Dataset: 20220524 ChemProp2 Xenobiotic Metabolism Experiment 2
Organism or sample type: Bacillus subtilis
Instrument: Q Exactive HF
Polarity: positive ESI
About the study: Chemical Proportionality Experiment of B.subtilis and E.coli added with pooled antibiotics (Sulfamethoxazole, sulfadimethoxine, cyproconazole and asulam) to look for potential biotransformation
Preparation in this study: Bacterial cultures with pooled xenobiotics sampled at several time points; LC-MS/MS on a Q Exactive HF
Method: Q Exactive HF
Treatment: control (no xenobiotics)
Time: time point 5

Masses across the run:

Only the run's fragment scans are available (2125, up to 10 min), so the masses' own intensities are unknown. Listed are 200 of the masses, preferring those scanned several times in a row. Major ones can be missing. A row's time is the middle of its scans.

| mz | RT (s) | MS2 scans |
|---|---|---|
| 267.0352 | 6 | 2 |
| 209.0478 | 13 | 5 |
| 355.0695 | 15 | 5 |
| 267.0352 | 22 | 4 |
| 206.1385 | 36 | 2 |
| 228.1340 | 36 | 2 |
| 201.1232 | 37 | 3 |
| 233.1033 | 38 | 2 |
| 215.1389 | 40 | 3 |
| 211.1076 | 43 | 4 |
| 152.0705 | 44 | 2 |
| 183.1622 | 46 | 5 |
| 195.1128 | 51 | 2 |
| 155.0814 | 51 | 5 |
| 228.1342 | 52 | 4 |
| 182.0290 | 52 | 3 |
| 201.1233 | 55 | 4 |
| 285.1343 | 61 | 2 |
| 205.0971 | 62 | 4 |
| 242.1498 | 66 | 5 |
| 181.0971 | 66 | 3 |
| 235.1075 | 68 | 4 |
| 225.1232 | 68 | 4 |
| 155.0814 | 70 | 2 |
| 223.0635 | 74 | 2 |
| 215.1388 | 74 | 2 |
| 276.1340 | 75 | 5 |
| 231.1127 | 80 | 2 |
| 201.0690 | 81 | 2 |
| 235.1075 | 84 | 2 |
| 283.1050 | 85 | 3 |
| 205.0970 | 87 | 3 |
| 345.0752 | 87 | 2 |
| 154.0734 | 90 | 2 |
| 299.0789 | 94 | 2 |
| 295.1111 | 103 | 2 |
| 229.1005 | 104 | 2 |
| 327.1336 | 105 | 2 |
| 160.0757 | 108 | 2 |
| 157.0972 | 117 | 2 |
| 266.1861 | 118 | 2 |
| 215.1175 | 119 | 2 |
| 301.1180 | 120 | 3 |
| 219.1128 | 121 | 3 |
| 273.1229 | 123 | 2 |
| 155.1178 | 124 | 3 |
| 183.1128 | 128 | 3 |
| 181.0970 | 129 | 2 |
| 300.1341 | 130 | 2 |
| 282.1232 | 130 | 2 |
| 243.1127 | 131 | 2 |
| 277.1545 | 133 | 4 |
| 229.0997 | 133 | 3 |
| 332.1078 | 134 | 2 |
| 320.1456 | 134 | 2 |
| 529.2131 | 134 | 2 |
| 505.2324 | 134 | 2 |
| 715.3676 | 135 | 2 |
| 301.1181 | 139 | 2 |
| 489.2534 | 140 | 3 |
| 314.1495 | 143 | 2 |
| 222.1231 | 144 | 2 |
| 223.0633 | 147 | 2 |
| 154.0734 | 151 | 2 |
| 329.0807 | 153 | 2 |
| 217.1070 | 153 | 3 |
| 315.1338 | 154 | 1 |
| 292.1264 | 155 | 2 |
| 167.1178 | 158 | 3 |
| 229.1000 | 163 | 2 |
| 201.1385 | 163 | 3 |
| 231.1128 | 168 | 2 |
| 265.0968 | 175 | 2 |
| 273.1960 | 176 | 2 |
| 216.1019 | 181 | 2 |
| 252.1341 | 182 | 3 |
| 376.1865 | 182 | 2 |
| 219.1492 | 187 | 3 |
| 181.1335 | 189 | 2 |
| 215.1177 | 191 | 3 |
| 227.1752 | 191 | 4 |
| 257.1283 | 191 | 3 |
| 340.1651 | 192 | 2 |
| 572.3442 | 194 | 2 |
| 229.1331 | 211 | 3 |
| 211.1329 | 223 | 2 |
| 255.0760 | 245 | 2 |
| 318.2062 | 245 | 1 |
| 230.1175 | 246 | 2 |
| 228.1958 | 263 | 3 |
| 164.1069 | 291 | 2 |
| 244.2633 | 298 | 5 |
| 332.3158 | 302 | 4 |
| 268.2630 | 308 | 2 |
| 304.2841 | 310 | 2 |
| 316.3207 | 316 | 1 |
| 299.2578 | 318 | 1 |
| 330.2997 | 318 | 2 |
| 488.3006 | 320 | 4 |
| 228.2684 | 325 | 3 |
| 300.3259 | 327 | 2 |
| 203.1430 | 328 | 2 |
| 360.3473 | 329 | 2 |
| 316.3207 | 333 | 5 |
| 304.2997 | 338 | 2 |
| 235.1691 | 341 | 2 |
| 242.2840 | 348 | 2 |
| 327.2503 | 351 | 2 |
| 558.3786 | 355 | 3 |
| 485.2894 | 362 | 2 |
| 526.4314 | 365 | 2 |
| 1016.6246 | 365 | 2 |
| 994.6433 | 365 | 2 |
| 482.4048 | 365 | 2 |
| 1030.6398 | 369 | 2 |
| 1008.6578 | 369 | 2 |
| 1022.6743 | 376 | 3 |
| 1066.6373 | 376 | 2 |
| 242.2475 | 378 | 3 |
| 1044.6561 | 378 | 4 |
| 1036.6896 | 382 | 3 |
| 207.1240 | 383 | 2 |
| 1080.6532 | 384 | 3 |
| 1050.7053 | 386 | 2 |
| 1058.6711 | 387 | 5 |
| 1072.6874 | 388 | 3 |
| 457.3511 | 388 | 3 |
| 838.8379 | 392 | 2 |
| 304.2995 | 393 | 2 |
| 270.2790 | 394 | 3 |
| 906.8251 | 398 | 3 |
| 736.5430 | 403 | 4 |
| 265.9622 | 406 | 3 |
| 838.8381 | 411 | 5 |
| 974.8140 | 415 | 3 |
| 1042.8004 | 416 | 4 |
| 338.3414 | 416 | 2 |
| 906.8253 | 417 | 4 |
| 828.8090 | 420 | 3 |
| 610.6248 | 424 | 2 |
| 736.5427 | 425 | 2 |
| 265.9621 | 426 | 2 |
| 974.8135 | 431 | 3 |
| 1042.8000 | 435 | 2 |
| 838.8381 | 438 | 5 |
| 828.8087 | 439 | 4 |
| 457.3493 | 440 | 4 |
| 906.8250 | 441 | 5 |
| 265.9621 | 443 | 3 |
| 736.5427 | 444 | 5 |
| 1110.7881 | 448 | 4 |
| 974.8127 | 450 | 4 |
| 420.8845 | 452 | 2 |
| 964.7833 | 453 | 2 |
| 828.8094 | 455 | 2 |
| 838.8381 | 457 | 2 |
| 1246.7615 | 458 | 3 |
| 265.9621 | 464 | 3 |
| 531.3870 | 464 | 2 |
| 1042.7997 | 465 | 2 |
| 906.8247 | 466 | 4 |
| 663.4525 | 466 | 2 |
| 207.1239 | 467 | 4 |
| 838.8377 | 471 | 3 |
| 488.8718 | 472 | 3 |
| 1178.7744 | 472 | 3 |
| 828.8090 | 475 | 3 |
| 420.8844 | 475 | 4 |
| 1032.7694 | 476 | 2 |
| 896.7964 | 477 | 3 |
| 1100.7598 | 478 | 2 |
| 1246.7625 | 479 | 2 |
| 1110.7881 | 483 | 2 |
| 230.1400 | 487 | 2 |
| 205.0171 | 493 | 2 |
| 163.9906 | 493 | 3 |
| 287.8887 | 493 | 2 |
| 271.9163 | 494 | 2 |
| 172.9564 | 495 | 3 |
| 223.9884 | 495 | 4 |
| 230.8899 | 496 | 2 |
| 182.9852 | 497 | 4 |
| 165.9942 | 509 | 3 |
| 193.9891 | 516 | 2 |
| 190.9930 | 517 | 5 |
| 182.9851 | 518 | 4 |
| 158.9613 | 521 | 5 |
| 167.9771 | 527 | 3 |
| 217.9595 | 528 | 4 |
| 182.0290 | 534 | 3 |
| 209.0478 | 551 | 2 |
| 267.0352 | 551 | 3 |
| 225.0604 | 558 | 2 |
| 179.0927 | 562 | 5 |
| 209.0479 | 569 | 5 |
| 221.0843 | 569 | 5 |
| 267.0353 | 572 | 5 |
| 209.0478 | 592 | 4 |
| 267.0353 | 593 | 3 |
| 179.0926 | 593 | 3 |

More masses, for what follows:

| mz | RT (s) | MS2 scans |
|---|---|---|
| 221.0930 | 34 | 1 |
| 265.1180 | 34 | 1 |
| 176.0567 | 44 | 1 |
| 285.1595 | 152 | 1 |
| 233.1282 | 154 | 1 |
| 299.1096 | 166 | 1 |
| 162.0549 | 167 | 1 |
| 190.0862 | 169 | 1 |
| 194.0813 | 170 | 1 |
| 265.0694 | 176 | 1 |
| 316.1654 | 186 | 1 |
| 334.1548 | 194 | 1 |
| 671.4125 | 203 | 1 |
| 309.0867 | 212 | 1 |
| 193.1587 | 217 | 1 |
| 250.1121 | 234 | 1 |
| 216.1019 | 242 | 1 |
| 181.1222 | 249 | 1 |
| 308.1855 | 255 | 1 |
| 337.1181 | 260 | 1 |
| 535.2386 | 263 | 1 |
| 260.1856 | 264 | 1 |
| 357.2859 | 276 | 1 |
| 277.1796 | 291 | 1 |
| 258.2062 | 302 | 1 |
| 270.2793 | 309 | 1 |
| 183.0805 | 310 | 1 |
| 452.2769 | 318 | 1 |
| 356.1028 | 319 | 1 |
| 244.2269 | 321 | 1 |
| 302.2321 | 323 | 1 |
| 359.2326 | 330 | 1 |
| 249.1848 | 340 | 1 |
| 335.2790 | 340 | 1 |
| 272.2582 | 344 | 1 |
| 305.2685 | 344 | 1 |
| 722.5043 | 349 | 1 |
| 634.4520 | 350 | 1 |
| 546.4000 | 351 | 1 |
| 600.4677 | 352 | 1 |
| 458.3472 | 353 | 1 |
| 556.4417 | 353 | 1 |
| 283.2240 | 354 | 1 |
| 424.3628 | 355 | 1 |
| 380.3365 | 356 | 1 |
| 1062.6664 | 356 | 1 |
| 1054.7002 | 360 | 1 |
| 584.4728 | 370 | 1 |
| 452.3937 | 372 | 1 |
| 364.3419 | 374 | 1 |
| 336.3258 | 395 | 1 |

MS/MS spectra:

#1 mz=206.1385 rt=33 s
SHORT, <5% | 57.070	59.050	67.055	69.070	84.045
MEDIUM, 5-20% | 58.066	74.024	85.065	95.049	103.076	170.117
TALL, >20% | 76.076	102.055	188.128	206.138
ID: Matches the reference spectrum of Dexpanthenol. Formula C9H19NO4, ion [M+H]+, structure OCCCNC(=O)C(O)C(C)(C)CO. Compound class: Lipids and lipid-like molecules / Fatty Acyls.
Assigned peaks:
  57.070: C4H9+
  58.066: C3H8N+
  59.050: C3H7O+
  67.055: C5H7+
  69.070: C5H9+
  74.024: C2H4NO2+
  76.076: C3H10NO+
  84.045: C4H6NO+
  85.065: C5H9O+
  95.049: C6H7O+
  102.055: C4H8NO2+ (piece *C(=O)NCCCO)
  103.076: C5H11O2+ (piece *C(O)C(C)(C)CO)
  170.117: C9H16NO2+ loss of 2 H2O
  188.128: C9H18NO3+ loss of H2O
  206.138: precursor

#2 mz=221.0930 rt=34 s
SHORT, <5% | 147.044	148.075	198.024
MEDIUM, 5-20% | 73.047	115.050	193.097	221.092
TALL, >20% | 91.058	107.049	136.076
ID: [M+H]+ of C11H12N2O3; probably O=C1CNC(=O)C(Cc2ccc(O)cc2)N1 or a near isomer. (p = 0.72). Class: Carboxylic acids and derivatives.
Assigned peaks:
  107.049: C7H7O+
  115.050: C4H7N2O2+
  136.076: C8H10NO+ loss of C3H3NO2
  193.097: C10H13N2O2+ loss of CO
  221.092: precursor

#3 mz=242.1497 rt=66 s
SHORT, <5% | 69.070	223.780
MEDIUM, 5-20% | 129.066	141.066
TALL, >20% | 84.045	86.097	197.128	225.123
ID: [M+H]+ of C11H19N3O3; a weak lead is CC(C)CC1NC(=O)C(CCC(N)=O)NC1=O or something close to it. (p = 0.64). Class: Carboxylic acids and derivatives.
Assigned peaks:
  84.045: C4H6NO+
  86.097: C5H12N+
  129.066: C5H9N2O2+
  141.066: C6H9N2O2+
  197.128: C10H17N2O2+ loss of CH3NO
  225.123: C11H17N2O3+ loss of NH3

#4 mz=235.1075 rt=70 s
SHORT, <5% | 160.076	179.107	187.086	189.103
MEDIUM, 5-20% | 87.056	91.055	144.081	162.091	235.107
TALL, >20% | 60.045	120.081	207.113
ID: [M+H]+ of C12H14N2O3; a weak lead is CYCLO(-PHE-SER), O=C1NC(Cc2ccccc2)C(=O)NC1CO or something close to it. (p = 0.63). Class: Carboxylic acids and derivatives.
Assigned peaks:
  60.045: C2H6NO+
  87.056: C3H7N2O+
  91.055: C7H7+
  120.081: C8H10N+
  144.081: C10H10N+ loss of C2H5NO3
  162.091: C10H12NO+ loss of C2H3NO2
  189.103: C11H13N2O+ loss of CH2O2
  207.113: C11H15N2O2+ loss of CO
  235.107: precursor

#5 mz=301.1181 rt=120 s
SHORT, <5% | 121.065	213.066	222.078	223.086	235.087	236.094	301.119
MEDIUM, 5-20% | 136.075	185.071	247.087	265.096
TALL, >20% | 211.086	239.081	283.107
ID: [M+H]+ of C16H16N2O4; best candidate, uncertain: 3,4,5-trihydroxy-1-(9H-pyrido[3,4-b]indol-1-yl)pentan-1-one, O=C(CC(O)C(O)CO)c1nccc2c1[nH]c1ccccc12. (p = 0.64). Class: Harmala alkaloids.
Assigned peaks:
  121.065: C8H9O+
  136.075: C8H10NO+
  185.071: C11H9N2O+
  211.086: C13H11N2O+ loss of C3H6O3
  239.081: C14H11N2O2+ loss of C2H6O2
  247.087: C16H11N2O+ loss of 3 H2O
  265.096: C16H13N2O2+ loss of 2 H2O
  283.107: C16H15N2O3+ loss of H2O
  301.119: precursor
Ranked candidates for C16H16N2O4 [M+H]+:
  3,4,5-trihydroxy-1-(9H-pyrido[3,4-b]indol-1-yl)pentan-1-one, O=C(CC(O)C(O)CO)c1nccc2c1[nH]c1ccccc12: 0.64
  3,4,5-trihydroxy-2-(9H-pyrido[3,4-b]indol-1-yl)pentanal, O=CC(c1nccc2c1[nH]c1ccccc12)C(O)C(O)CO: 0.03
  none of these: 0.33

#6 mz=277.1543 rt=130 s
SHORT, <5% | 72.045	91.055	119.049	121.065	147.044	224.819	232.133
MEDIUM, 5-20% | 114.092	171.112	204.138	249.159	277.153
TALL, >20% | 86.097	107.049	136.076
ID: Level 2: Cyclo(Tyr-Leu) | C15H20N2O3 | [M+H]+ | Oc1ccc(CC2NC(=O)C(CC(C)C)NC2=O)cc1 Stereochemistry is not determined. Class: Carboxylic acids and derivatives.
Assigned peaks:
  72.045: C3H6NO+
  86.097: C5H12N+
  91.055: C7H7+
  107.049: C7H7O+
  114.092: C6H12NO+
  119.049: C8H7O+
  121.065: C8H9O+
  136.076: C8H10NO+
  147.044: C9H7O2+
  171.112: C8H15N2O2+
  204.138: C13H18NO+ loss of C2H3NO2
  232.133: C14H18NO2+ loss of CH3NO
  249.159: C14H21N2O2+ loss of CO
  277.153: precursor

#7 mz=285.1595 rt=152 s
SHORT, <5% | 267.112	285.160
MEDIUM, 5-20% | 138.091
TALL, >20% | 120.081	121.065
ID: [M+H]+ of C17H20N2O2; best candidate, uncertain: 2-amino-N-[2-(4-hydroxyphenyl)ethyl]-3-phenylpropanamide, NC(Cc1ccccc1)C(=O)NCCc1ccc(O)cc1. (p = 0.63). Class: Carboxylic acids and derivatives.
Assigned peaks:
  120.081: C8H10N+
  121.065: C8H9O+
  138.091: C8H12NO+
  285.160: precursor
Ranked candidates for C17H20N2O2 [M+H]+:
  2-amino-N-[2-(4-hydroxyphenyl)ethyl]-3-phenylpropanamide, NC(Cc1ccccc1)C(=O)NCCc1ccc(O)cc1: 0.63
  none of these: 0.37

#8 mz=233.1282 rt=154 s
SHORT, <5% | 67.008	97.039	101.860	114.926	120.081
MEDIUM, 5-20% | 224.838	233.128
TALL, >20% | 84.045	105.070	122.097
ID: Likely 5-oxo-N-(2-phenylethyl)pyrrolidine-2-carboxamide, O=C1CCC(C(=O)NCCc2ccccc2)N1 (C13H16N2O2, [M+H]+). (p = 0.75). Class: Carboxylic acids and derivatives.
Assigned peaks:
  84.045: C4H6NO+ (piece *C1CCC(=O)N1)
  105.070: C8H9+ (piece *CCc1ccccc1)
  122.097: C8H12N+ (piece *NCCc1ccccc1)
  233.128: precursor
Ranked candidates for C13H16N2O2 [M+H]+:
  5-oxo-N-(2-phenylethyl)pyrrolidine-2-carboxamide, O=C1CCC(C(=O)NCCc2ccccc2)N1: 0.75
  none of these: 0.25

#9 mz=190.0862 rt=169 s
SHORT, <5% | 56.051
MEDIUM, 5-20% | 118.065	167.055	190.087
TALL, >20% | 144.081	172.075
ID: [M+H]+ of C11H11NO2; best candidate, uncertain: 2-hydroxy-1-(1H-indol-3-yl)propan-1-one, CC(O)C(=O)c1c[nH]c2ccccc12. (p = 0.51).
Assigned peaks:
  118.065: C8H8N+ loss of C3H4O2
  144.081: C10H10N+ loss of CH2O2
  172.075: C11H10NO+ loss of H2O
  190.087: precursor
Ranked candidates for C11H11NO2 [M+H]+:
  2-hydroxy-1-(1H-indol-3-yl)propan-1-one, CC(O)C(=O)c1c[nH]c2ccccc12: 0.51
  none of these: 0.49

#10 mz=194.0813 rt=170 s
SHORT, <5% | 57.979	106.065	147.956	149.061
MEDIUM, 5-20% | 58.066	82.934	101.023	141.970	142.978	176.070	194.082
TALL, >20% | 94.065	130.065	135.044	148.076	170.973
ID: [M+H]+ of C10H11NO3; best candidate, uncertain: 4-Anilino-4-oxobutanoic acid, O=C(O)CCC(=O)Nc1ccccc1. (p = 0.55).
Assigned peaks:
  58.066: C3H8N+
  94.065: C6H8N+
  101.023: C4H5O3+ loss of C6H7N
  106.065: C7H8N+ loss of C3H4O3
  130.065: C9H8N+ loss of CH2O2 + H2O
  135.044: C8H7O2+ loss of C2H5NO
  148.076: C9H10NO+ loss of CH2O2
  149.061: C9H9O2+ loss of CH3NO
  176.070: C10H10NO2+ loss of H2O
  194.082: precursor
Ranked candidates for C10H11NO3 [M+H]+:
  4-Anilino-4-oxobutanoic acid, O=C(O)CCC(=O)Nc1ccccc1: 0.55
  none of these: 0.45

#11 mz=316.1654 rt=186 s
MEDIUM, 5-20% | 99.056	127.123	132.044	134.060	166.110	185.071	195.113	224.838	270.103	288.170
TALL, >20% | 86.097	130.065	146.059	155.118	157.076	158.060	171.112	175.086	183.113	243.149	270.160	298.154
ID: C17H21N3O3, [M+H]+, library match (level 2). SMILES CC(C)CC1NC(=O)C2CC3(O)c4ccccc4NC3N2C1=O Isomers are not excluded. Compound class: Organoheterocyclic compounds / Indoles and derivatives.
Assigned peaks:
  86.097: C5H12N+
  127.123: C7H15N2+
  130.065: C9H8N+
  132.044: C8H6NO+
  134.060: C8H8NO+
  146.059: C9H8NO+
  155.118: C8H15N2O+
  157.076: C10H9N2+
  158.060: C10H8NO+
  171.112: C8H15N2O2+
  175.086: C10H11N2O+
  183.113: C9H15N2O2+
  185.071: C11H9N2O+
  195.113: C10H15N2O2+
  243.149: C15H19N2O+ loss of C2H3NO2
  270.160: C16H20N3O+ loss of CH2O2

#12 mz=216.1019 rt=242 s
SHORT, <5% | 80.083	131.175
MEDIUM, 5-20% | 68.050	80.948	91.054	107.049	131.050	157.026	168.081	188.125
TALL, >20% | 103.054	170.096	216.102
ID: C13H13NO2, seen as [M+H]+. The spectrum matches 3-phenyl-2-pyrrolylpropanoic acid, O=C(O)C(Cc1ccccc1)n1cccc1 (MSI level 2). (Phenylpropanoic acids).
Assigned peaks:
  68.050: C4H6N+ (piece *n1cccc1)
  91.054: C7H7+ benzyl/tropylium
  103.054: C8H7+
  107.049: C7H7O+
  131.050: C9H7O+ loss of C4H7NO
  168.081: C12H10N+ loss of CH4O2
  170.096: C12H12N+ loss of CH2O2
  216.102: precursor

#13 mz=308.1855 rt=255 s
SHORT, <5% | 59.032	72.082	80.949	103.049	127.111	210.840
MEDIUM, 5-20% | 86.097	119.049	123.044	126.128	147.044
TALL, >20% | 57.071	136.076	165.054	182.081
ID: [M+H]+ of Tyr-C8:0 (C17H25NO4); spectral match. CCCCCCCC(=O)NC(Cc1ccc(O)cc1)C(=O)O. Compound class: Carboxylic acids and derivatives.
Assigned peaks:
  57.071: C4H9+ (piece *CCCC)
  119.049: C8H7O+
  123.044: C7H7O2+
  127.111: C8H15O+ (piece *C(=O)CCCCCCC)
  136.076: C8H10NO+ tyrosine immonium
  147.044: C9H7O2+
  165.054: C9H9O3+ (piece *C(Cc1ccc(O)cc1)C(=O)O)
  182.081: C9H12NO3+ (piece *NC(Cc1ccc(O)cc1)C(=O)O)

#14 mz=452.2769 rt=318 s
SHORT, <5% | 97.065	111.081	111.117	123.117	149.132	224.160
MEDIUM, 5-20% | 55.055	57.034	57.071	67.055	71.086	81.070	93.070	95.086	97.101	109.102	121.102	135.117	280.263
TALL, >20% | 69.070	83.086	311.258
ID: Level 3: LPE 16:1 | C21H42NO7P | [M+H]+.
Assigned peaks:
  55.055: C4H7+
  57.034: C3H5O+
  57.071: C4H9+
  67.055: C5H7+
  69.070: C5H9+
  71.086: C5H11+
  81.070: C6H9+
  83.086: C6H11+
  93.070: C7H9+
  95.086: C7H11+
  97.065: C6H9O+
  97.101: C7H13+
  109.102: C8H13+
  111.117: C8H15+
  121.102: C9H13+
  135.117: C10H15+
  280.263: C18H34NO+
  311.258: C19H35O3+

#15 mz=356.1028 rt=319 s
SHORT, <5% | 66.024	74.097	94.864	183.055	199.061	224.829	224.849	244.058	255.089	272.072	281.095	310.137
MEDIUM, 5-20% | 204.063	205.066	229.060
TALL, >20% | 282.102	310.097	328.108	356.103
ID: Likely Pityriacitrin B, O=C(O)c1cc2c([nH]c3ccccc32)c(C(=O)c2c[nH]c3ccccc23)n1 (C21H13N3O3, [M+H]+). (p = 0.72).
Assigned peaks:
  282.102: C19H12N3+ loss of C2H2O3
  310.097: C20H12N3O+ loss of CH2O2
  328.108: C20H14N3O2+ loss of CO
  356.103: precursor
Ranked candidates for C21H13N3O3 [M+H]+:
  Pityriacitrin B, O=C(O)c1cc2c([nH]c3ccccc32)c(C(=O)c2c[nH]c3ccccc23)n1: 0.72
  none of these: 0.28

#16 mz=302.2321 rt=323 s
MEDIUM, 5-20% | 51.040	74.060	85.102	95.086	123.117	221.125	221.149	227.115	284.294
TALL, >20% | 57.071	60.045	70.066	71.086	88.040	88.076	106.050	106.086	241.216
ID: [M+H]+ of C16H31NO4; a weak lead is Ser-C13:0, CCCCCCCCCCCCC(=O)NC(CO)C(=O)O or something close to it. The candidate was generated in silico. (p = 0.74). Class: Carboxylic acids and derivatives.
Assigned peaks:
  57.071: C4H9+
  60.045: C2H6NO+
  70.066: C4H8N+
  71.086: C5H11+
  74.060: C3H8NO+
  85.102: C6H13+
  88.040: C3H6NO2+
  88.076: C4H10NO+
  95.086: C7H11+
  106.050: C3H8NO3+
  106.086: C4H12NO2+
  123.117: C9H15+
  241.216: C15H29O2+ loss of CH3NO2

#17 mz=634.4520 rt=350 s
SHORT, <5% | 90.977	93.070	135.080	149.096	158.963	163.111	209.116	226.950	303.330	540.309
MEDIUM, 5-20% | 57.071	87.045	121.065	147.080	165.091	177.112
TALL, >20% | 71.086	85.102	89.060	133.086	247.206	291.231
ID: [M+NH4]+, C33H60O10, CCCCCCCCCc1ccc(OCCOCCOCCOCCOCCOCCOCCOCCOCCO)cc1, Nonoxynol-9 [level 2]. Belongs to Benzenoids > Phenol ethers.
Assigned peaks:
  57.071: C4H9+ (piece *CCCC)
  71.086: C5H11+ (piece *CCCCC)
  85.102: C6H13+ (piece *CCCCCC)
  87.045: C4H7O2+
  89.060: C4H9O2+ (piece *CCOCCO)
  93.070: C7H9+
  121.065: C8H9O+
  133.086: C6H13O3+ (piece *CCOCCOCCO)
  135.080: C9H11O+
  147.080: C10H11O+
  149.096: C10H13O+
  163.111: C11H15O+
  165.091: C10H13O2+
  177.112: C8H17O4+ (piece *CCOCCOCCOCCO)
  247.206: C17H27O+ (piece *CCOc1ccc(CCCCCCCCC)cc1)

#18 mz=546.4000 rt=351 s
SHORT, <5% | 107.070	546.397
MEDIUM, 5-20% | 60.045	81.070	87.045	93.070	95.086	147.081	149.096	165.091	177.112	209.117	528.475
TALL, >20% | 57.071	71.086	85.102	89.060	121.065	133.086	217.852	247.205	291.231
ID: [M+NH4]+ of C29H52O8; best candidate, uncertain: CCCCCCCCCc1ccc(OCCOCCOCCOCCOCCOCCOCCO)cc1. (p = 0.52). Class: Phenol ethers.
Assigned peaks:
  57.071: C4H9+
  71.086: C5H11+
  81.070: C6H9+
  85.102: C6H13+
  87.045: C4H7O2+
  93.070: C7H9+
  95.086: C7H11+
  107.070: C4H11O3+
  121.065: C8H9O+
  147.081: C10H11O+
  149.096: C10H13O+
  165.091: C10H13O2+
  209.117: C12H17O3+
  247.205: C17H27O+
  291.231: C19H31O2+
  546.397: precursor
Ranked candidates for C29H52O8 [M+NH4]+:
  CCCCCCCCCc1ccc(OCCOCCOCCOCCOCCOCCOCCO)cc1: 0.52
  CCCCCCC(C)(C)c1ccc(OCCOCCOCCOCCOCCOCCOCCO)cc1: 0.09
  CCC(C)CCC(CC)c1ccc(OCCOCCOCCOCCOCCOCCOCCO)cc1: 0.04
  none of these: 0.35

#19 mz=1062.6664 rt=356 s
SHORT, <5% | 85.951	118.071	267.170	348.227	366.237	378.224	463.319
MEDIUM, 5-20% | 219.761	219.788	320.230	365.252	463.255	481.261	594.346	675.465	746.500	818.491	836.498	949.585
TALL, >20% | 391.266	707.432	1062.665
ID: [M+Na]+ of C52H93N7O14; a weak lead is CC(C)CCCCCCCCC(O)CC(=O)NC(CCC(=O)O)C(=O)NC(CC(C)C)C(=O)NC(CC(C)C)C(=O)NC(C(=O)NC(CC(=O)O)C(=O)NC(CC(C)C)C(=O)NC(CC(C)C)C(=O)O)C(C)C or something close to it. (p = 0.51). Class: Carboxylic acids and derivatives.
Assigned peaks:
  267.170: C12H21N5O2+•
  391.266: C16H35N6O5+
  1062.665: precursor

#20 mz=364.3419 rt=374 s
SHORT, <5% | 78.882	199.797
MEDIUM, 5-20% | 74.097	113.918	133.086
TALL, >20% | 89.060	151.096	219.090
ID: [M+NH4]+ of C20H42O4; a weak lead is 2-[2-(2-tetradecoxyethoxy)ethoxy]ethanol, CCCCCCCCCCCCCCOCCOCCOCCO or something close to it. (p = 0.57). Class: Organooxygen compounds.
Assigned peaks:
  151.096: C6H15O4+

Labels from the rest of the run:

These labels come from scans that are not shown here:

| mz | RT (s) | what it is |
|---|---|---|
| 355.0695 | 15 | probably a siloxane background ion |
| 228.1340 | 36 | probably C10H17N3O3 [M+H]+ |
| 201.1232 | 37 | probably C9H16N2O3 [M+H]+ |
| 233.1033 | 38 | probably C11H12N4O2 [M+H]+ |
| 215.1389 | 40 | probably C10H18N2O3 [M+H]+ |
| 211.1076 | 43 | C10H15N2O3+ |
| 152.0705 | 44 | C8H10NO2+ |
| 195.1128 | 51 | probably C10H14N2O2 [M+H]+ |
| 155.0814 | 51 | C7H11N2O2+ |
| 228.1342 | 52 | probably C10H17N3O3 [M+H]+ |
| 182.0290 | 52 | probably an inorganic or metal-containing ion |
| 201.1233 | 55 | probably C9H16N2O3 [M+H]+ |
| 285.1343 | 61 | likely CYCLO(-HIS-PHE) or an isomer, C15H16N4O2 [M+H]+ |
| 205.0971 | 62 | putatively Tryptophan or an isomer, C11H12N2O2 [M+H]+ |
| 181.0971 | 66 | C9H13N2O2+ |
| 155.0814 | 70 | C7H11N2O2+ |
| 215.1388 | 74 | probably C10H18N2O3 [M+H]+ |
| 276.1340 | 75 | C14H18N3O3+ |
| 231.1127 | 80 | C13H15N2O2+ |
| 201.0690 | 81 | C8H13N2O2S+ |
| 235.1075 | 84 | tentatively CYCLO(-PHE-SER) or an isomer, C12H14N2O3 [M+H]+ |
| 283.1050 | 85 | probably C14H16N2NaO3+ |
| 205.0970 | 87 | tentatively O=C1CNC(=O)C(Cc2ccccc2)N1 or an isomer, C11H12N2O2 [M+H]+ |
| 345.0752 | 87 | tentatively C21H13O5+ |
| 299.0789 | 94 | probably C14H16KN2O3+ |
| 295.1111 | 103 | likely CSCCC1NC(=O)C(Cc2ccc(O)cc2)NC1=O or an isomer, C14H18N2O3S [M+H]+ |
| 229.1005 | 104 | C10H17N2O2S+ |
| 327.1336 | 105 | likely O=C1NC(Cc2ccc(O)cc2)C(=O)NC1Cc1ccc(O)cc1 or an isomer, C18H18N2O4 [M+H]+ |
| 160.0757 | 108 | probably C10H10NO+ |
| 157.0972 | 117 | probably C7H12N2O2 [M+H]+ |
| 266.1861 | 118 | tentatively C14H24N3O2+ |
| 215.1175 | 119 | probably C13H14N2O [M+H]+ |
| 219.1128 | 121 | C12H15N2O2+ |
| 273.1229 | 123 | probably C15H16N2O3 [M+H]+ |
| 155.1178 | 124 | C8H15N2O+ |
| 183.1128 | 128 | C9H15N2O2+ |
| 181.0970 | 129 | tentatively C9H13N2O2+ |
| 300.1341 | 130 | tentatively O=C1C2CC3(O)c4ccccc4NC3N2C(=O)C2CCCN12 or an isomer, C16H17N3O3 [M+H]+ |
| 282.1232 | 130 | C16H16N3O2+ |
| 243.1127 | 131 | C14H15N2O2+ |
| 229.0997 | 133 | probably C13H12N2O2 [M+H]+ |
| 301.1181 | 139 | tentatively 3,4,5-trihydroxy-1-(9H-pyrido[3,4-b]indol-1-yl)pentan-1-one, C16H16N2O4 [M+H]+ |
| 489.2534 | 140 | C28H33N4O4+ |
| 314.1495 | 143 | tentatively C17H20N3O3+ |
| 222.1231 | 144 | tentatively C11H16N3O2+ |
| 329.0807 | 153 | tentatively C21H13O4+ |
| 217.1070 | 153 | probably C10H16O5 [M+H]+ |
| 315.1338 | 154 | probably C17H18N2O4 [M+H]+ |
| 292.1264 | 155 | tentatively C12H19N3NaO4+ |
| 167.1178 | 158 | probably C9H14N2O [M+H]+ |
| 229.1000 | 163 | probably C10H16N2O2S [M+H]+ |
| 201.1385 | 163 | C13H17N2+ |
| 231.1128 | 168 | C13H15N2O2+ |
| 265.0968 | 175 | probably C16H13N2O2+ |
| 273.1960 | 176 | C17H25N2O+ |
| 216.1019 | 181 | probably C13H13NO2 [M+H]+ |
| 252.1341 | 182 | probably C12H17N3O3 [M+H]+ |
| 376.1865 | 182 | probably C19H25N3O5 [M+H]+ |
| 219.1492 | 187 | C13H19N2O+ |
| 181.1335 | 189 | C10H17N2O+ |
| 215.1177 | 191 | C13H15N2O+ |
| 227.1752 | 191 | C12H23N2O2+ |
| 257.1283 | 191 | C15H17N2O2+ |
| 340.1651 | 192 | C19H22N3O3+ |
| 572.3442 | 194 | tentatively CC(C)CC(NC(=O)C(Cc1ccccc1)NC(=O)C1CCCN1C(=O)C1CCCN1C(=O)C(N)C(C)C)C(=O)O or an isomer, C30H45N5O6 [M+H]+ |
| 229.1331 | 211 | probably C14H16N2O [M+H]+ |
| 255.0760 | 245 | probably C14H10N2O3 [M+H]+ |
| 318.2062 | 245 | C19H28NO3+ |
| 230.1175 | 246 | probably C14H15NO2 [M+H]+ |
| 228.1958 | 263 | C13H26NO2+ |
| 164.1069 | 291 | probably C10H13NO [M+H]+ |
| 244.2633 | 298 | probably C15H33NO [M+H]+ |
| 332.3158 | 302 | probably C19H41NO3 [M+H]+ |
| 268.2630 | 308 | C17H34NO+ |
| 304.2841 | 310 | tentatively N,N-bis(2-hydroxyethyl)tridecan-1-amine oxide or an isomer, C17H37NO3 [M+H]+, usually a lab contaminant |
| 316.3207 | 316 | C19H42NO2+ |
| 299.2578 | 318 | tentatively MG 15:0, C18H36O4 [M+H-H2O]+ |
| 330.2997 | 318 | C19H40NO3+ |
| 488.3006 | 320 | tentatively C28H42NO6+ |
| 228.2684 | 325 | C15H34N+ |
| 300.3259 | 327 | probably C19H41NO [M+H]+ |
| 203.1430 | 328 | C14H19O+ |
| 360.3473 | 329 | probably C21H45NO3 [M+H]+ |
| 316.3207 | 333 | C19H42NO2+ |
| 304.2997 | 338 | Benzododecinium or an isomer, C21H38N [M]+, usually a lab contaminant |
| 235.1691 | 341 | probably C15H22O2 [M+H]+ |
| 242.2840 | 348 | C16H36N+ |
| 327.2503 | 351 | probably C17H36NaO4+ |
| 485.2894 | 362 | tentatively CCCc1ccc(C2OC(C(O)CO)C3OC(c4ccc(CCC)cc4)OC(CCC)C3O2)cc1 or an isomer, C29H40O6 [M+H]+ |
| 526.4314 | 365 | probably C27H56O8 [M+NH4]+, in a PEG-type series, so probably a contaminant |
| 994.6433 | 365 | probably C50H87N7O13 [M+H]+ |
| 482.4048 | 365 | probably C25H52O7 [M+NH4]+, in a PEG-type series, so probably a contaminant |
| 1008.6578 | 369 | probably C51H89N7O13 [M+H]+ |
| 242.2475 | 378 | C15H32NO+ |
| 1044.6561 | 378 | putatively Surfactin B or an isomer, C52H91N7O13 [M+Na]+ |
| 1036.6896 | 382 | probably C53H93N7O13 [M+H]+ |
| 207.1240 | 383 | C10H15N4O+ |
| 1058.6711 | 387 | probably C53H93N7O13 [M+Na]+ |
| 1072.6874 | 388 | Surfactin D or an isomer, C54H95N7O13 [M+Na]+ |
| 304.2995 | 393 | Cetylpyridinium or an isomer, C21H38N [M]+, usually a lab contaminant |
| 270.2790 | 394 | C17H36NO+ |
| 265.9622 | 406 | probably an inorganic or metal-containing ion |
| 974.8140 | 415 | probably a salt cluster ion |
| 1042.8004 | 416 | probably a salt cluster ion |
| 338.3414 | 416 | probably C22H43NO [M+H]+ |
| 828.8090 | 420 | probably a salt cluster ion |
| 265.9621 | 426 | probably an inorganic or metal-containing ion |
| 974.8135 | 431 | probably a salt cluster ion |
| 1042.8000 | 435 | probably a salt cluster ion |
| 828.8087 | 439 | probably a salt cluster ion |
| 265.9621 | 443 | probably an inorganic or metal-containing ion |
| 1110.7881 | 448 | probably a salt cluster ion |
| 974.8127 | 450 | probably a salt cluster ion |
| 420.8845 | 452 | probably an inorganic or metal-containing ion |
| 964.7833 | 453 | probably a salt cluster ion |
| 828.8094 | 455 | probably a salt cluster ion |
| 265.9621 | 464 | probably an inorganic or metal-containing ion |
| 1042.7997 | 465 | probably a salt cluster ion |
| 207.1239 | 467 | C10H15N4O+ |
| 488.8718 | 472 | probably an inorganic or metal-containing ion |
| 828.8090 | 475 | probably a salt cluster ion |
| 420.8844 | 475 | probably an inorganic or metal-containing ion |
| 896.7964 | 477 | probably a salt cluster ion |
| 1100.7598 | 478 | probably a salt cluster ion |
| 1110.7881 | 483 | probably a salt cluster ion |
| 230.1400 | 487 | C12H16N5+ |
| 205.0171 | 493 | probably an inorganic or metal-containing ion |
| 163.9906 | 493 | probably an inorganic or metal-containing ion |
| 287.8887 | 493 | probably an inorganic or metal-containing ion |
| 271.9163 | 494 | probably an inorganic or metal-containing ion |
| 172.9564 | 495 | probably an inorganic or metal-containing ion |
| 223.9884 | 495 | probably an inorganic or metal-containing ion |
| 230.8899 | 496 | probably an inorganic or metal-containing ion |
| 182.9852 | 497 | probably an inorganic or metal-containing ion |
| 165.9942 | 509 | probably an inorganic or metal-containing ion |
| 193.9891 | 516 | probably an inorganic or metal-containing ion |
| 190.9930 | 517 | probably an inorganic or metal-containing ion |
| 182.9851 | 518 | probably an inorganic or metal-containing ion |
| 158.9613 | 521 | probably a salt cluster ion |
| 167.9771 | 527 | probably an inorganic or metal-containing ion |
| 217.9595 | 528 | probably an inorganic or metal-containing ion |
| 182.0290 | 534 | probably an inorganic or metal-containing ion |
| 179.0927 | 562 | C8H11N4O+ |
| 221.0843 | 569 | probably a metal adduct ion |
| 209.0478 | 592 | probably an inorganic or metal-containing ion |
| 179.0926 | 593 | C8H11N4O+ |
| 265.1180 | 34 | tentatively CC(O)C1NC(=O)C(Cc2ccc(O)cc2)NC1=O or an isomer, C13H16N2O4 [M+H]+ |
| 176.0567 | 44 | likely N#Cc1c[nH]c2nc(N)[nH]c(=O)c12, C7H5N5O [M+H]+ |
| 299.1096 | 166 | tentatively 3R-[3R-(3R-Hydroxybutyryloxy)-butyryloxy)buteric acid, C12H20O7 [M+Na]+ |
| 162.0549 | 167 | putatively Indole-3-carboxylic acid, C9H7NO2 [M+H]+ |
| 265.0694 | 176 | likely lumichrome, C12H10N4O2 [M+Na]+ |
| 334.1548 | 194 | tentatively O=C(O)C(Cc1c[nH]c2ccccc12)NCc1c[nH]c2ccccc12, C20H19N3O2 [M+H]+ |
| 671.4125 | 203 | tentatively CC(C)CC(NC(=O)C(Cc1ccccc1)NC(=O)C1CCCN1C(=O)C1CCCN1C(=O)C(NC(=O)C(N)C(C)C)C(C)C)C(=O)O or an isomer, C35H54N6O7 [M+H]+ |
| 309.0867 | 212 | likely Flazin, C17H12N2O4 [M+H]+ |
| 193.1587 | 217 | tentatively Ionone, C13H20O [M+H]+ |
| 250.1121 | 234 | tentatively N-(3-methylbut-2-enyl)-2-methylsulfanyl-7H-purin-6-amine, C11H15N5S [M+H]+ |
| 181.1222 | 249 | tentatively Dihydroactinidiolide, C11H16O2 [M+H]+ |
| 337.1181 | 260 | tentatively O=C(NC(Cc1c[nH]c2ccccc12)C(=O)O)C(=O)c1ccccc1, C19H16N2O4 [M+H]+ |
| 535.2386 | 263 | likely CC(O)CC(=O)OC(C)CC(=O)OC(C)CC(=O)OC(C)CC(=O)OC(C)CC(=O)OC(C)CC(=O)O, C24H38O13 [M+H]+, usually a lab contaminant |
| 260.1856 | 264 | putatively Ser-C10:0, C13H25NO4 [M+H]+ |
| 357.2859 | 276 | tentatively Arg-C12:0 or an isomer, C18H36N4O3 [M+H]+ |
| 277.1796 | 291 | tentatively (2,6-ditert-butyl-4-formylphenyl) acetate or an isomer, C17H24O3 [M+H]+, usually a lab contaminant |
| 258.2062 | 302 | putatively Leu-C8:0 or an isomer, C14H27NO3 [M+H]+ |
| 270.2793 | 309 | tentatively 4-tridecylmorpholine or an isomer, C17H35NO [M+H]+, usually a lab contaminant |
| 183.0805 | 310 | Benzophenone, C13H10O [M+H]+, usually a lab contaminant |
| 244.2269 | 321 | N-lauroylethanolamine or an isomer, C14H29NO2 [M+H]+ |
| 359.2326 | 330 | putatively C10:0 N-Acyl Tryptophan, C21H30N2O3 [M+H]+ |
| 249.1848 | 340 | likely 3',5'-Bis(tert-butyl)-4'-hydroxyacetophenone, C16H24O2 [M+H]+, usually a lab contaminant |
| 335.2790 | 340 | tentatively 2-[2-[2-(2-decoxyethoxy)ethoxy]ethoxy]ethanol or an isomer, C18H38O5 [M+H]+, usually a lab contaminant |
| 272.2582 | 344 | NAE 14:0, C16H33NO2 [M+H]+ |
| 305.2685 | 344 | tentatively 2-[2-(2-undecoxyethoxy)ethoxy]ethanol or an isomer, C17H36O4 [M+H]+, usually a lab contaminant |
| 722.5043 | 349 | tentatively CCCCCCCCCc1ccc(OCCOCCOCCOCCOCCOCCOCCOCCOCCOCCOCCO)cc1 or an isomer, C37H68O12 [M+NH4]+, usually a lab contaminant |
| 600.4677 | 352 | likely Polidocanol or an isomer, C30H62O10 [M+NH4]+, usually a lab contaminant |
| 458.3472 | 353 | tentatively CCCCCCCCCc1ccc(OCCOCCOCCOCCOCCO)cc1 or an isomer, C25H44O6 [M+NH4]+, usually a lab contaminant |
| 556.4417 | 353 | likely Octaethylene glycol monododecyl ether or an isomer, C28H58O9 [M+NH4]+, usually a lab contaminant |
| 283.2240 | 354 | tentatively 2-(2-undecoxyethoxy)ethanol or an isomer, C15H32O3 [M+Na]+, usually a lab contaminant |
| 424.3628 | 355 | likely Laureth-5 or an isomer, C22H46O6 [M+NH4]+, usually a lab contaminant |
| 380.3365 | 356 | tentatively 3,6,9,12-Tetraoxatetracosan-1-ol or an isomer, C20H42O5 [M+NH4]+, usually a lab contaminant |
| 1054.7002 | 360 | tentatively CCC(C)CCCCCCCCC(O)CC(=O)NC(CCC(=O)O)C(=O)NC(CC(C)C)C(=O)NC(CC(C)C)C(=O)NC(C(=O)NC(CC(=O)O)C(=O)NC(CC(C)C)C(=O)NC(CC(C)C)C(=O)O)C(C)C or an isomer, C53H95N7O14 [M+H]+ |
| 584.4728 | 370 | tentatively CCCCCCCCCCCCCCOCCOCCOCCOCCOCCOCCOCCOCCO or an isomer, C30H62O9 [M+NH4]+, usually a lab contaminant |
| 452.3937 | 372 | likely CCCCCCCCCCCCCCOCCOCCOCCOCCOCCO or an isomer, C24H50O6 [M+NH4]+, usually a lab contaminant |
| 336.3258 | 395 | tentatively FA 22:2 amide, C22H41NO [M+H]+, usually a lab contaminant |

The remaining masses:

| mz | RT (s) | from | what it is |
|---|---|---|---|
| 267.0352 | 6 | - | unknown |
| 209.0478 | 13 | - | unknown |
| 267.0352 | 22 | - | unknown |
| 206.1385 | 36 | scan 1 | putatively Dexpanthenol, C9H19NO4 [M+H]+ |
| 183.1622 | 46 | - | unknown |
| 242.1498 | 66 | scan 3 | tentatively CC(C)CC1NC(=O)C(CCC(N)=O)NC1=O or an isomer, C11H19N3O3 [M+H]+ |
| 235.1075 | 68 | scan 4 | tentatively CYCLO(-PHE-SER) or an isomer, C12H14N2O3 [M+H]+ |
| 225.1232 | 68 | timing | probably [M+H-NH3]+ of the molecule that gives 242.1498 (tentatively CC(C)CC1NC(=O)C(CCC(N)=O)NC1=O or an isomer) |
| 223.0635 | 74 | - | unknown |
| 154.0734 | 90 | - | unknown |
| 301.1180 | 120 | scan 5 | tentatively 3,4,5-trihydroxy-1-(9H-pyrido[3,4-b]indol-1-yl)pentan-1-one, C16H16N2O4 [M+H]+ |
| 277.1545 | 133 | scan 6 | putatively Cyclo(Tyr-Leu) or an isomer, C15H20N2O3 [M+H]+ |
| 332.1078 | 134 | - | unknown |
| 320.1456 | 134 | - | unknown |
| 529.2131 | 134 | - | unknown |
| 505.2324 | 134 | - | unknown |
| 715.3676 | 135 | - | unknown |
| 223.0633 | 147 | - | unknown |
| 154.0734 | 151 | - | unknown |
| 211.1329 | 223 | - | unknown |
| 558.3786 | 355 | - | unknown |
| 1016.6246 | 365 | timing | probably [M+Na]+ of the molecule that gives 994.6433 (C50H87N7O13) |
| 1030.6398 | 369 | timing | probably [M+Na]+ of the molecule that gives 1008.6578 (C51H89N7O13) |
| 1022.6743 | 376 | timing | probably [M+H]+ of the molecule that gives 1044.6561 (putatively Surfactin B or an isomer) |
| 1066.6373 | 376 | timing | probably [M+2Na-H]+ of the molecule that gives 1044.6561 (putatively Surfactin B or an isomer) |
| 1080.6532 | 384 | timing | probably [M+2Na-H]+ of the molecule that gives 1036.6896 (C53H93N7O13) |
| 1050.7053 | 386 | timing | probably [M+H]+ of the molecule that gives 1072.6874 (Surfactin D or an isomer) |
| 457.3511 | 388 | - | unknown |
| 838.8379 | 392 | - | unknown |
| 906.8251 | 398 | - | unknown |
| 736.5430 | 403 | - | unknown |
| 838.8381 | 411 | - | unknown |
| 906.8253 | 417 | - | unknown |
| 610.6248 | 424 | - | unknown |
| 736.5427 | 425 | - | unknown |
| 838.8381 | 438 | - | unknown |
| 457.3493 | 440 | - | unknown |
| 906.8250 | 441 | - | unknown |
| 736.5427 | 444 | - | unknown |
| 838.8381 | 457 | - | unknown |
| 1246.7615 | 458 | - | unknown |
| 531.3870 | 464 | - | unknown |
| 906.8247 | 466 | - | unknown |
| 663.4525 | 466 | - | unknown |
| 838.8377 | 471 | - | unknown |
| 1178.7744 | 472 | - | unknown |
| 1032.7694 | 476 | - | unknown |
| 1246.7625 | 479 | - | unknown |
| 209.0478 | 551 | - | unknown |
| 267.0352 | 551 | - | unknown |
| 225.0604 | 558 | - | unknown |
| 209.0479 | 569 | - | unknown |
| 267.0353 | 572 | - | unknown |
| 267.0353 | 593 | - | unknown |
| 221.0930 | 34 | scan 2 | likely O=C1CNC(=O)C(Cc2ccc(O)cc2)N1 or an isomer, C11H12N2O3 [M+H]+ |
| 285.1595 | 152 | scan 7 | tentatively 2-amino-N-[2-(4-hydroxyphenyl)ethyl]-3-phenylpropanamide, C17H20N2O2 [M+H]+ |
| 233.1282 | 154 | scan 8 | likely 5-oxo-N-(2-phenylethyl)pyrrolidine-2-carboxamide, C13H16N2O2 [M+H]+ |
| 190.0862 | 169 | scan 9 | tentatively 2-hydroxy-1-(1H-indol-3-yl)propan-1-one, C11H11NO2 [M+H]+ |
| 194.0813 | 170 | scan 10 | tentatively 4-Anilino-4-oxobutanoic acid, C10H11NO3 [M+H]+ |
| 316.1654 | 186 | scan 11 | putatively CC(C)CC1NC(=O)C2CC3(O)c4ccccc4NC3N2C1=O or an isomer, C17H21N3O3 [M+H]+ |
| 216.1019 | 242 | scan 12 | putatively 3-phenyl-2-pyrrolylpropanoic acid, C13H13NO2 [M+H]+ |
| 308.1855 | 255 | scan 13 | putatively Tyr-C8:0, C17H25NO4 [M+H]+ |
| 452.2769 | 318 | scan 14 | LPE 16:1, C21H42NO7P [M+H]+ |
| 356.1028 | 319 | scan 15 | likely Pityriacitrin B, C21H13N3O3 [M+H]+ |
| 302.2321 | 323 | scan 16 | tentatively Ser-C13:0 or an isomer, C16H31NO4 [M+H]+ |
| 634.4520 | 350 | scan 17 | putatively Nonoxynol-9, C33H60O10 [M+NH4]+, usually a lab contaminant |
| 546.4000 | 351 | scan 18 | tentatively CCCCCCCCCc1ccc(OCCOCCOCCOCCOCCOCCOCCO)cc1, C29H52O8 [M+NH4]+, usually a lab contaminant |
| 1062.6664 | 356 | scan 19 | tentatively CC(C)CCCCCCCCC(O)CC(=O)NC(CCC(=O)O)C(=O)NC(CC(C)C)C(=O)NC(CC(C)C)C(=O)NC(C(=O)NC(CC(=O)O)C(=O)NC(CC(C)C)C(=O)NC(CC(C)C)C(=O)O)C(C)C or an isomer, C52H93N7O14 [M+Na]+ |
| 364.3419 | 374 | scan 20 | tentatively 2-[2-(2-tetradecoxyethoxy)ethoxy]ethanol or an isomer, C20H42O4 [M+NH4]+, usually a lab contaminant |

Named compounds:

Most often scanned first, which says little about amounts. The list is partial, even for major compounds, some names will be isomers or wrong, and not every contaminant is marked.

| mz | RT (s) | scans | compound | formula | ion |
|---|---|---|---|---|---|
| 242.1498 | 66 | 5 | tentatively CC(C)CC1NC(=O)C(CCC(N)=O)NC1=O or an isomer | C11H19N3O3 | [M+H]+ |
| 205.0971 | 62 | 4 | putatively Tryptophan or an isomer | C11H12N2O2 | [M+H]+ |
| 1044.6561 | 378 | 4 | putatively Surfactin B or an isomer | C52H91N7O13 | [M+Na]+ |
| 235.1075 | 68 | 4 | tentatively CYCLO(-PHE-SER) or an isomer | C12H14N2O3 | [M+H]+ |
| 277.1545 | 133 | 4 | putatively Cyclo(Tyr-Leu) or an isomer | C15H20N2O3 | [M+H]+ |
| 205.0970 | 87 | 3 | tentatively O=C1CNC(=O)C(Cc2ccccc2)N1 or an isomer | C11H12N2O2 | [M+H]+ |
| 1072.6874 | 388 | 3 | Surfactin D or an isomer | C54H95N7O13 | [M+Na]+ |
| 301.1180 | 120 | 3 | tentatively 3,4,5-trihydroxy-1-(9H-pyrido[3,4-b]indol-1-yl)pentan-1-one | C16H16N2O4 | [M+H]+ |
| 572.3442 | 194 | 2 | tentatively CC(C)CC(NC(=O)C(Cc1ccccc1)NC(=O)C1CCCN1C(=O)C1CCCN1C(=O)C(N)C(C)C)C(=O)O or an isomer | C30H45N5O6 | [M+H]+ |
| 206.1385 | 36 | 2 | putatively Dexpanthenol | C9H19NO4 | [M+H]+ |
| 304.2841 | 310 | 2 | tentatively N,N-bis(2-hydroxyethyl)tridecan-1-amine oxide or an isomer, usually a lab contaminant | C17H37NO3 | [M+H]+ |
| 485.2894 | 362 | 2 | tentatively CCCc1ccc(C2OC(C(O)CO)C3OC(c4ccc(CCC)cc4)OC(CCC)C3O2)cc1 or an isomer | C29H40O6 | [M+H]+ |
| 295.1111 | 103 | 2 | likely CSCCC1NC(=O)C(Cc2ccc(O)cc2)NC1=O or an isomer | C14H18N2O3S | [M+H]+ |
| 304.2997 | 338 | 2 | Benzododecinium or an isomer, usually a lab contaminant | C21H38N | [M]+ |
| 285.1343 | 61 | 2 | likely CYCLO(-HIS-PHE) or an isomer | C15H16N4O2 | [M+H]+ |
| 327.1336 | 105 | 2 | likely O=C1NC(Cc2ccc(O)cc2)C(=O)NC1Cc1ccc(O)cc1 or an isomer | C18H18N2O4 | [M+H]+ |
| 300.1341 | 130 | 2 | tentatively O=C1C2CC3(O)c4ccccc4NC3N2C(=O)C2CCCN12 or an isomer | C16H17N3O3 | [M+H]+ |
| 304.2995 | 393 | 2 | Cetylpyridinium or an isomer, usually a lab contaminant | C21H38N | [M]+ |
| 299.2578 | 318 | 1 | tentatively MG 15:0 | C18H36O4 | [M+H-H2O]+ |
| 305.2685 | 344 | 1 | tentatively 2-[2-(2-undecoxyethoxy)ethoxy]ethanol or an isomer, usually a lab contaminant | C17H36O4 | [M+H]+ |
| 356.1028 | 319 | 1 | likely Pityriacitrin B | C21H13N3O3 | [M+H]+ |
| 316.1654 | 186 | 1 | putatively CC(C)CC1NC(=O)C2CC3(O)c4ccccc4NC3N2C1=O or an isomer | C17H21N3O3 | [M+H]+ |
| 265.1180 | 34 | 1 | tentatively CC(O)C1NC(=O)C(Cc2ccc(O)cc2)NC1=O or an isomer | C13H16N2O4 | [M+H]+ |
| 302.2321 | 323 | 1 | tentatively Ser-C13:0 or an isomer | C16H31NO4 | [M+H]+ |
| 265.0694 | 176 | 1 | likely lumichrome | C12H10N4O2 | [M+Na]+ |
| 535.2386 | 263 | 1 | likely CC(O)CC(=O)OC(C)CC(=O)OC(C)CC(=O)OC(C)CC(=O)OC(C)CC(=O)OC(C)CC(=O)O, usually a lab contaminant | C24H38O13 | [M+H]+ |
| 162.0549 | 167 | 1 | putatively Indole-3-carboxylic acid | C9H7NO2 | [M+H]+ |
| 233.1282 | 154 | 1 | likely 5-oxo-N-(2-phenylethyl)pyrrolidine-2-carboxamide | C13H16N2O2 | [M+H]+ |
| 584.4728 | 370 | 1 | tentatively CCCCCCCCCCCCCCOCCOCCOCCOCCOCCOCCOCCOCCO or an isomer, usually a lab contaminant | C30H62O9 | [M+NH4]+ |
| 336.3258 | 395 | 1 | tentatively FA 22:2 amide, usually a lab contaminant | C22H41NO | [M+H]+ |
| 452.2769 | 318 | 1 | LPE 16:1 | C21H42NO7P | [M+H]+ |
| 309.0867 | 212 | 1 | likely Flazin | C17H12N2O4 | [M+H]+ |
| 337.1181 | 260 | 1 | tentatively O=C(NC(Cc1c[nH]c2ccccc12)C(=O)O)C(=O)c1ccccc1 | C19H16N2O4 | [M+H]+ |
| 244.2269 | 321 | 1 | N-lauroylethanolamine or an isomer | C14H29NO2 | [M+H]+ |
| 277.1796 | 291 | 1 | tentatively (2,6-ditert-butyl-4-formylphenyl) acetate or an isomer, usually a lab contaminant | C17H24O3 | [M+H]+ |
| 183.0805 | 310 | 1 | Benzophenone, usually a lab contaminant | C13H10O | [M+H]+ |
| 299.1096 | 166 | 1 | tentatively 3R-[3R-(3R-Hydroxybutyryloxy)-butyryloxy)buteric acid | C12H20O7 | [M+Na]+ |
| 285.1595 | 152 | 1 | tentatively 2-amino-N-[2-(4-hydroxyphenyl)ethyl]-3-phenylpropanamide | C17H20N2O2 | [M+H]+ |
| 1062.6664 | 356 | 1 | tentatively CC(C)CCCCCCCCC(O)CC(=O)NC(CCC(=O)O)C(=O)NC(CC(C)C)C(=O)NC(CC(C)C)C(=O)NC(C(=O)NC(CC(=O)O)C(=O)NC(CC(C)C)C(=O)NC(CC(C)C)C(=O)O)C(C)C or an isomer | C52H93N7O14 | [M+Na]+ |
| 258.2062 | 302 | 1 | putatively Leu-C8:0 or an isomer | C14H27NO3 | [M+H]+ |
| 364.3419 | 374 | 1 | tentatively 2-[2-(2-tetradecoxyethoxy)ethoxy]ethanol or an isomer, usually a lab contaminant | C20H42O4 | [M+NH4]+ |
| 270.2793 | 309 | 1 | tentatively 4-tridecylmorpholine or an isomer, usually a lab contaminant | C17H35NO | [M+H]+ |
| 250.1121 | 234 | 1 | tentatively N-(3-methylbut-2-enyl)-2-methylsulfanyl-7H-purin-6-amine | C11H15N5S | [M+H]+ |
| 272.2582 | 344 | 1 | NAE 14:0 | C16H33NO2 | [M+H]+ |
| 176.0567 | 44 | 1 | likely N#Cc1c[nH]c2nc(N)[nH]c(=O)c12 | C7H5N5O | [M+H]+ |
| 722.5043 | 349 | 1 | tentatively CCCCCCCCCc1ccc(OCCOCCOCCOCCOCCOCCOCCOCCOCCOCCOCCO)cc1 or an isomer, usually a lab contaminant | C37H68O12 | [M+NH4]+ |
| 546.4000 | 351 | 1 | tentatively CCCCCCCCCc1ccc(OCCOCCOCCOCCOCCOCCOCCO)cc1, usually a lab contaminant | C29H52O8 | [M+NH4]+ |
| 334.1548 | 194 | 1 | tentatively O=C(O)C(Cc1c[nH]c2ccccc12)NCc1c[nH]c2ccccc12 | C20H19N3O2 | [M+H]+ |
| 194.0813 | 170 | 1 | tentatively 4-Anilino-4-oxobutanoic acid | C10H11NO3 | [M+H]+ |
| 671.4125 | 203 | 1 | tentatively CC(C)CC(NC(=O)C(Cc1ccccc1)NC(=O)C1CCCN1C(=O)C1CCCN1C(=O)C(NC(=O)C(N)C(C)C)C(C)C)C(=O)O or an isomer | C35H54N6O7 | [M+H]+ |
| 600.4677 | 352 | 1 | likely Polidocanol or an isomer, usually a lab contaminant | C30H62O10 | [M+NH4]+ |
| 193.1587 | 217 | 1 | tentatively Ionone | C13H20O | [M+H]+ |
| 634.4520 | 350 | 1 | putatively Nonoxynol-9, usually a lab contaminant | C33H60O10 | [M+NH4]+ |
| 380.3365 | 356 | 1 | tentatively 3,6,9,12-Tetraoxatetracosan-1-ol or an isomer, usually a lab contaminant | C20H42O5 | [M+NH4]+ |
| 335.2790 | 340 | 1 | tentatively 2-[2-[2-(2-decoxyethoxy)ethoxy]ethoxy]ethanol or an isomer, usually a lab contaminant | C18H38O5 | [M+H]+ |
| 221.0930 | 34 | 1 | likely O=C1CNC(=O)C(Cc2ccc(O)cc2)N1 or an isomer | C11H12N2O3 | [M+H]+ |
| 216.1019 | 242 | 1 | putatively 3-phenyl-2-pyrrolylpropanoic acid | C13H13NO2 | [M+H]+ |
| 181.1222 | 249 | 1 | tentatively Dihydroactinidiolide | C11H16O2 | [M+H]+ |
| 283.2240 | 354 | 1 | tentatively 2-(2-undecoxyethoxy)ethanol or an isomer, usually a lab contaminant | C15H32O3 | [M+Na]+ |
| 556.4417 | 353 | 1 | likely Octaethylene glycol monododecyl ether or an isomer, usually a lab contaminant | C28H58O9 | [M+NH4]+ |
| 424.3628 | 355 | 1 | likely Laureth-5 or an isomer, usually a lab contaminant | C22H46O6 | [M+NH4]+ |
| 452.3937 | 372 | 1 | likely CCCCCCCCCCCCCCOCCOCCOCCOCCOCCO or an isomer, usually a lab contaminant | C24H50O6 | [M+NH4]+ |
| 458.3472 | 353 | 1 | tentatively CCCCCCCCCc1ccc(OCCOCCOCCOCCOCCO)cc1 or an isomer, usually a lab contaminant | C25H44O6 | [M+NH4]+ |
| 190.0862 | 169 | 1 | tentatively 2-hydroxy-1-(1H-indol-3-yl)propan-1-one | C11H11NO2 | [M+H]+ |
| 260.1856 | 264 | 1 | putatively Ser-C10:0 | C13H25NO4 | [M+H]+ |
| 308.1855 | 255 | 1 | putatively Tyr-C8:0 | C17H25NO4 | [M+H]+ |
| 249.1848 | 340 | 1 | likely 3',5'-Bis(tert-butyl)-4'-hydroxyacetophenone, usually a lab contaminant | C16H24O2 | [M+H]+ |
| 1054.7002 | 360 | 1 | tentatively CCC(C)CCCCCCCCC(O)CC(=O)NC(CCC(=O)O)C(=O)NC(CC(C)C)C(=O)NC(CC(C)C)C(=O)NC(C(=O)NC(CC(=O)O)C(=O)NC(CC(C)C)C(=O)NC(CC(C)C)C(=O)O)C(C)C or an isomer | C53H95N7O14 | [M+H]+ |
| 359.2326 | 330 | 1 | putatively C10:0 N-Acyl Tryptophan | C21H30N2O3 | [M+H]+ |
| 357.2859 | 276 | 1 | tentatively Arg-C12:0 or an isomer | C18H36N4O3 | [M+H]+ |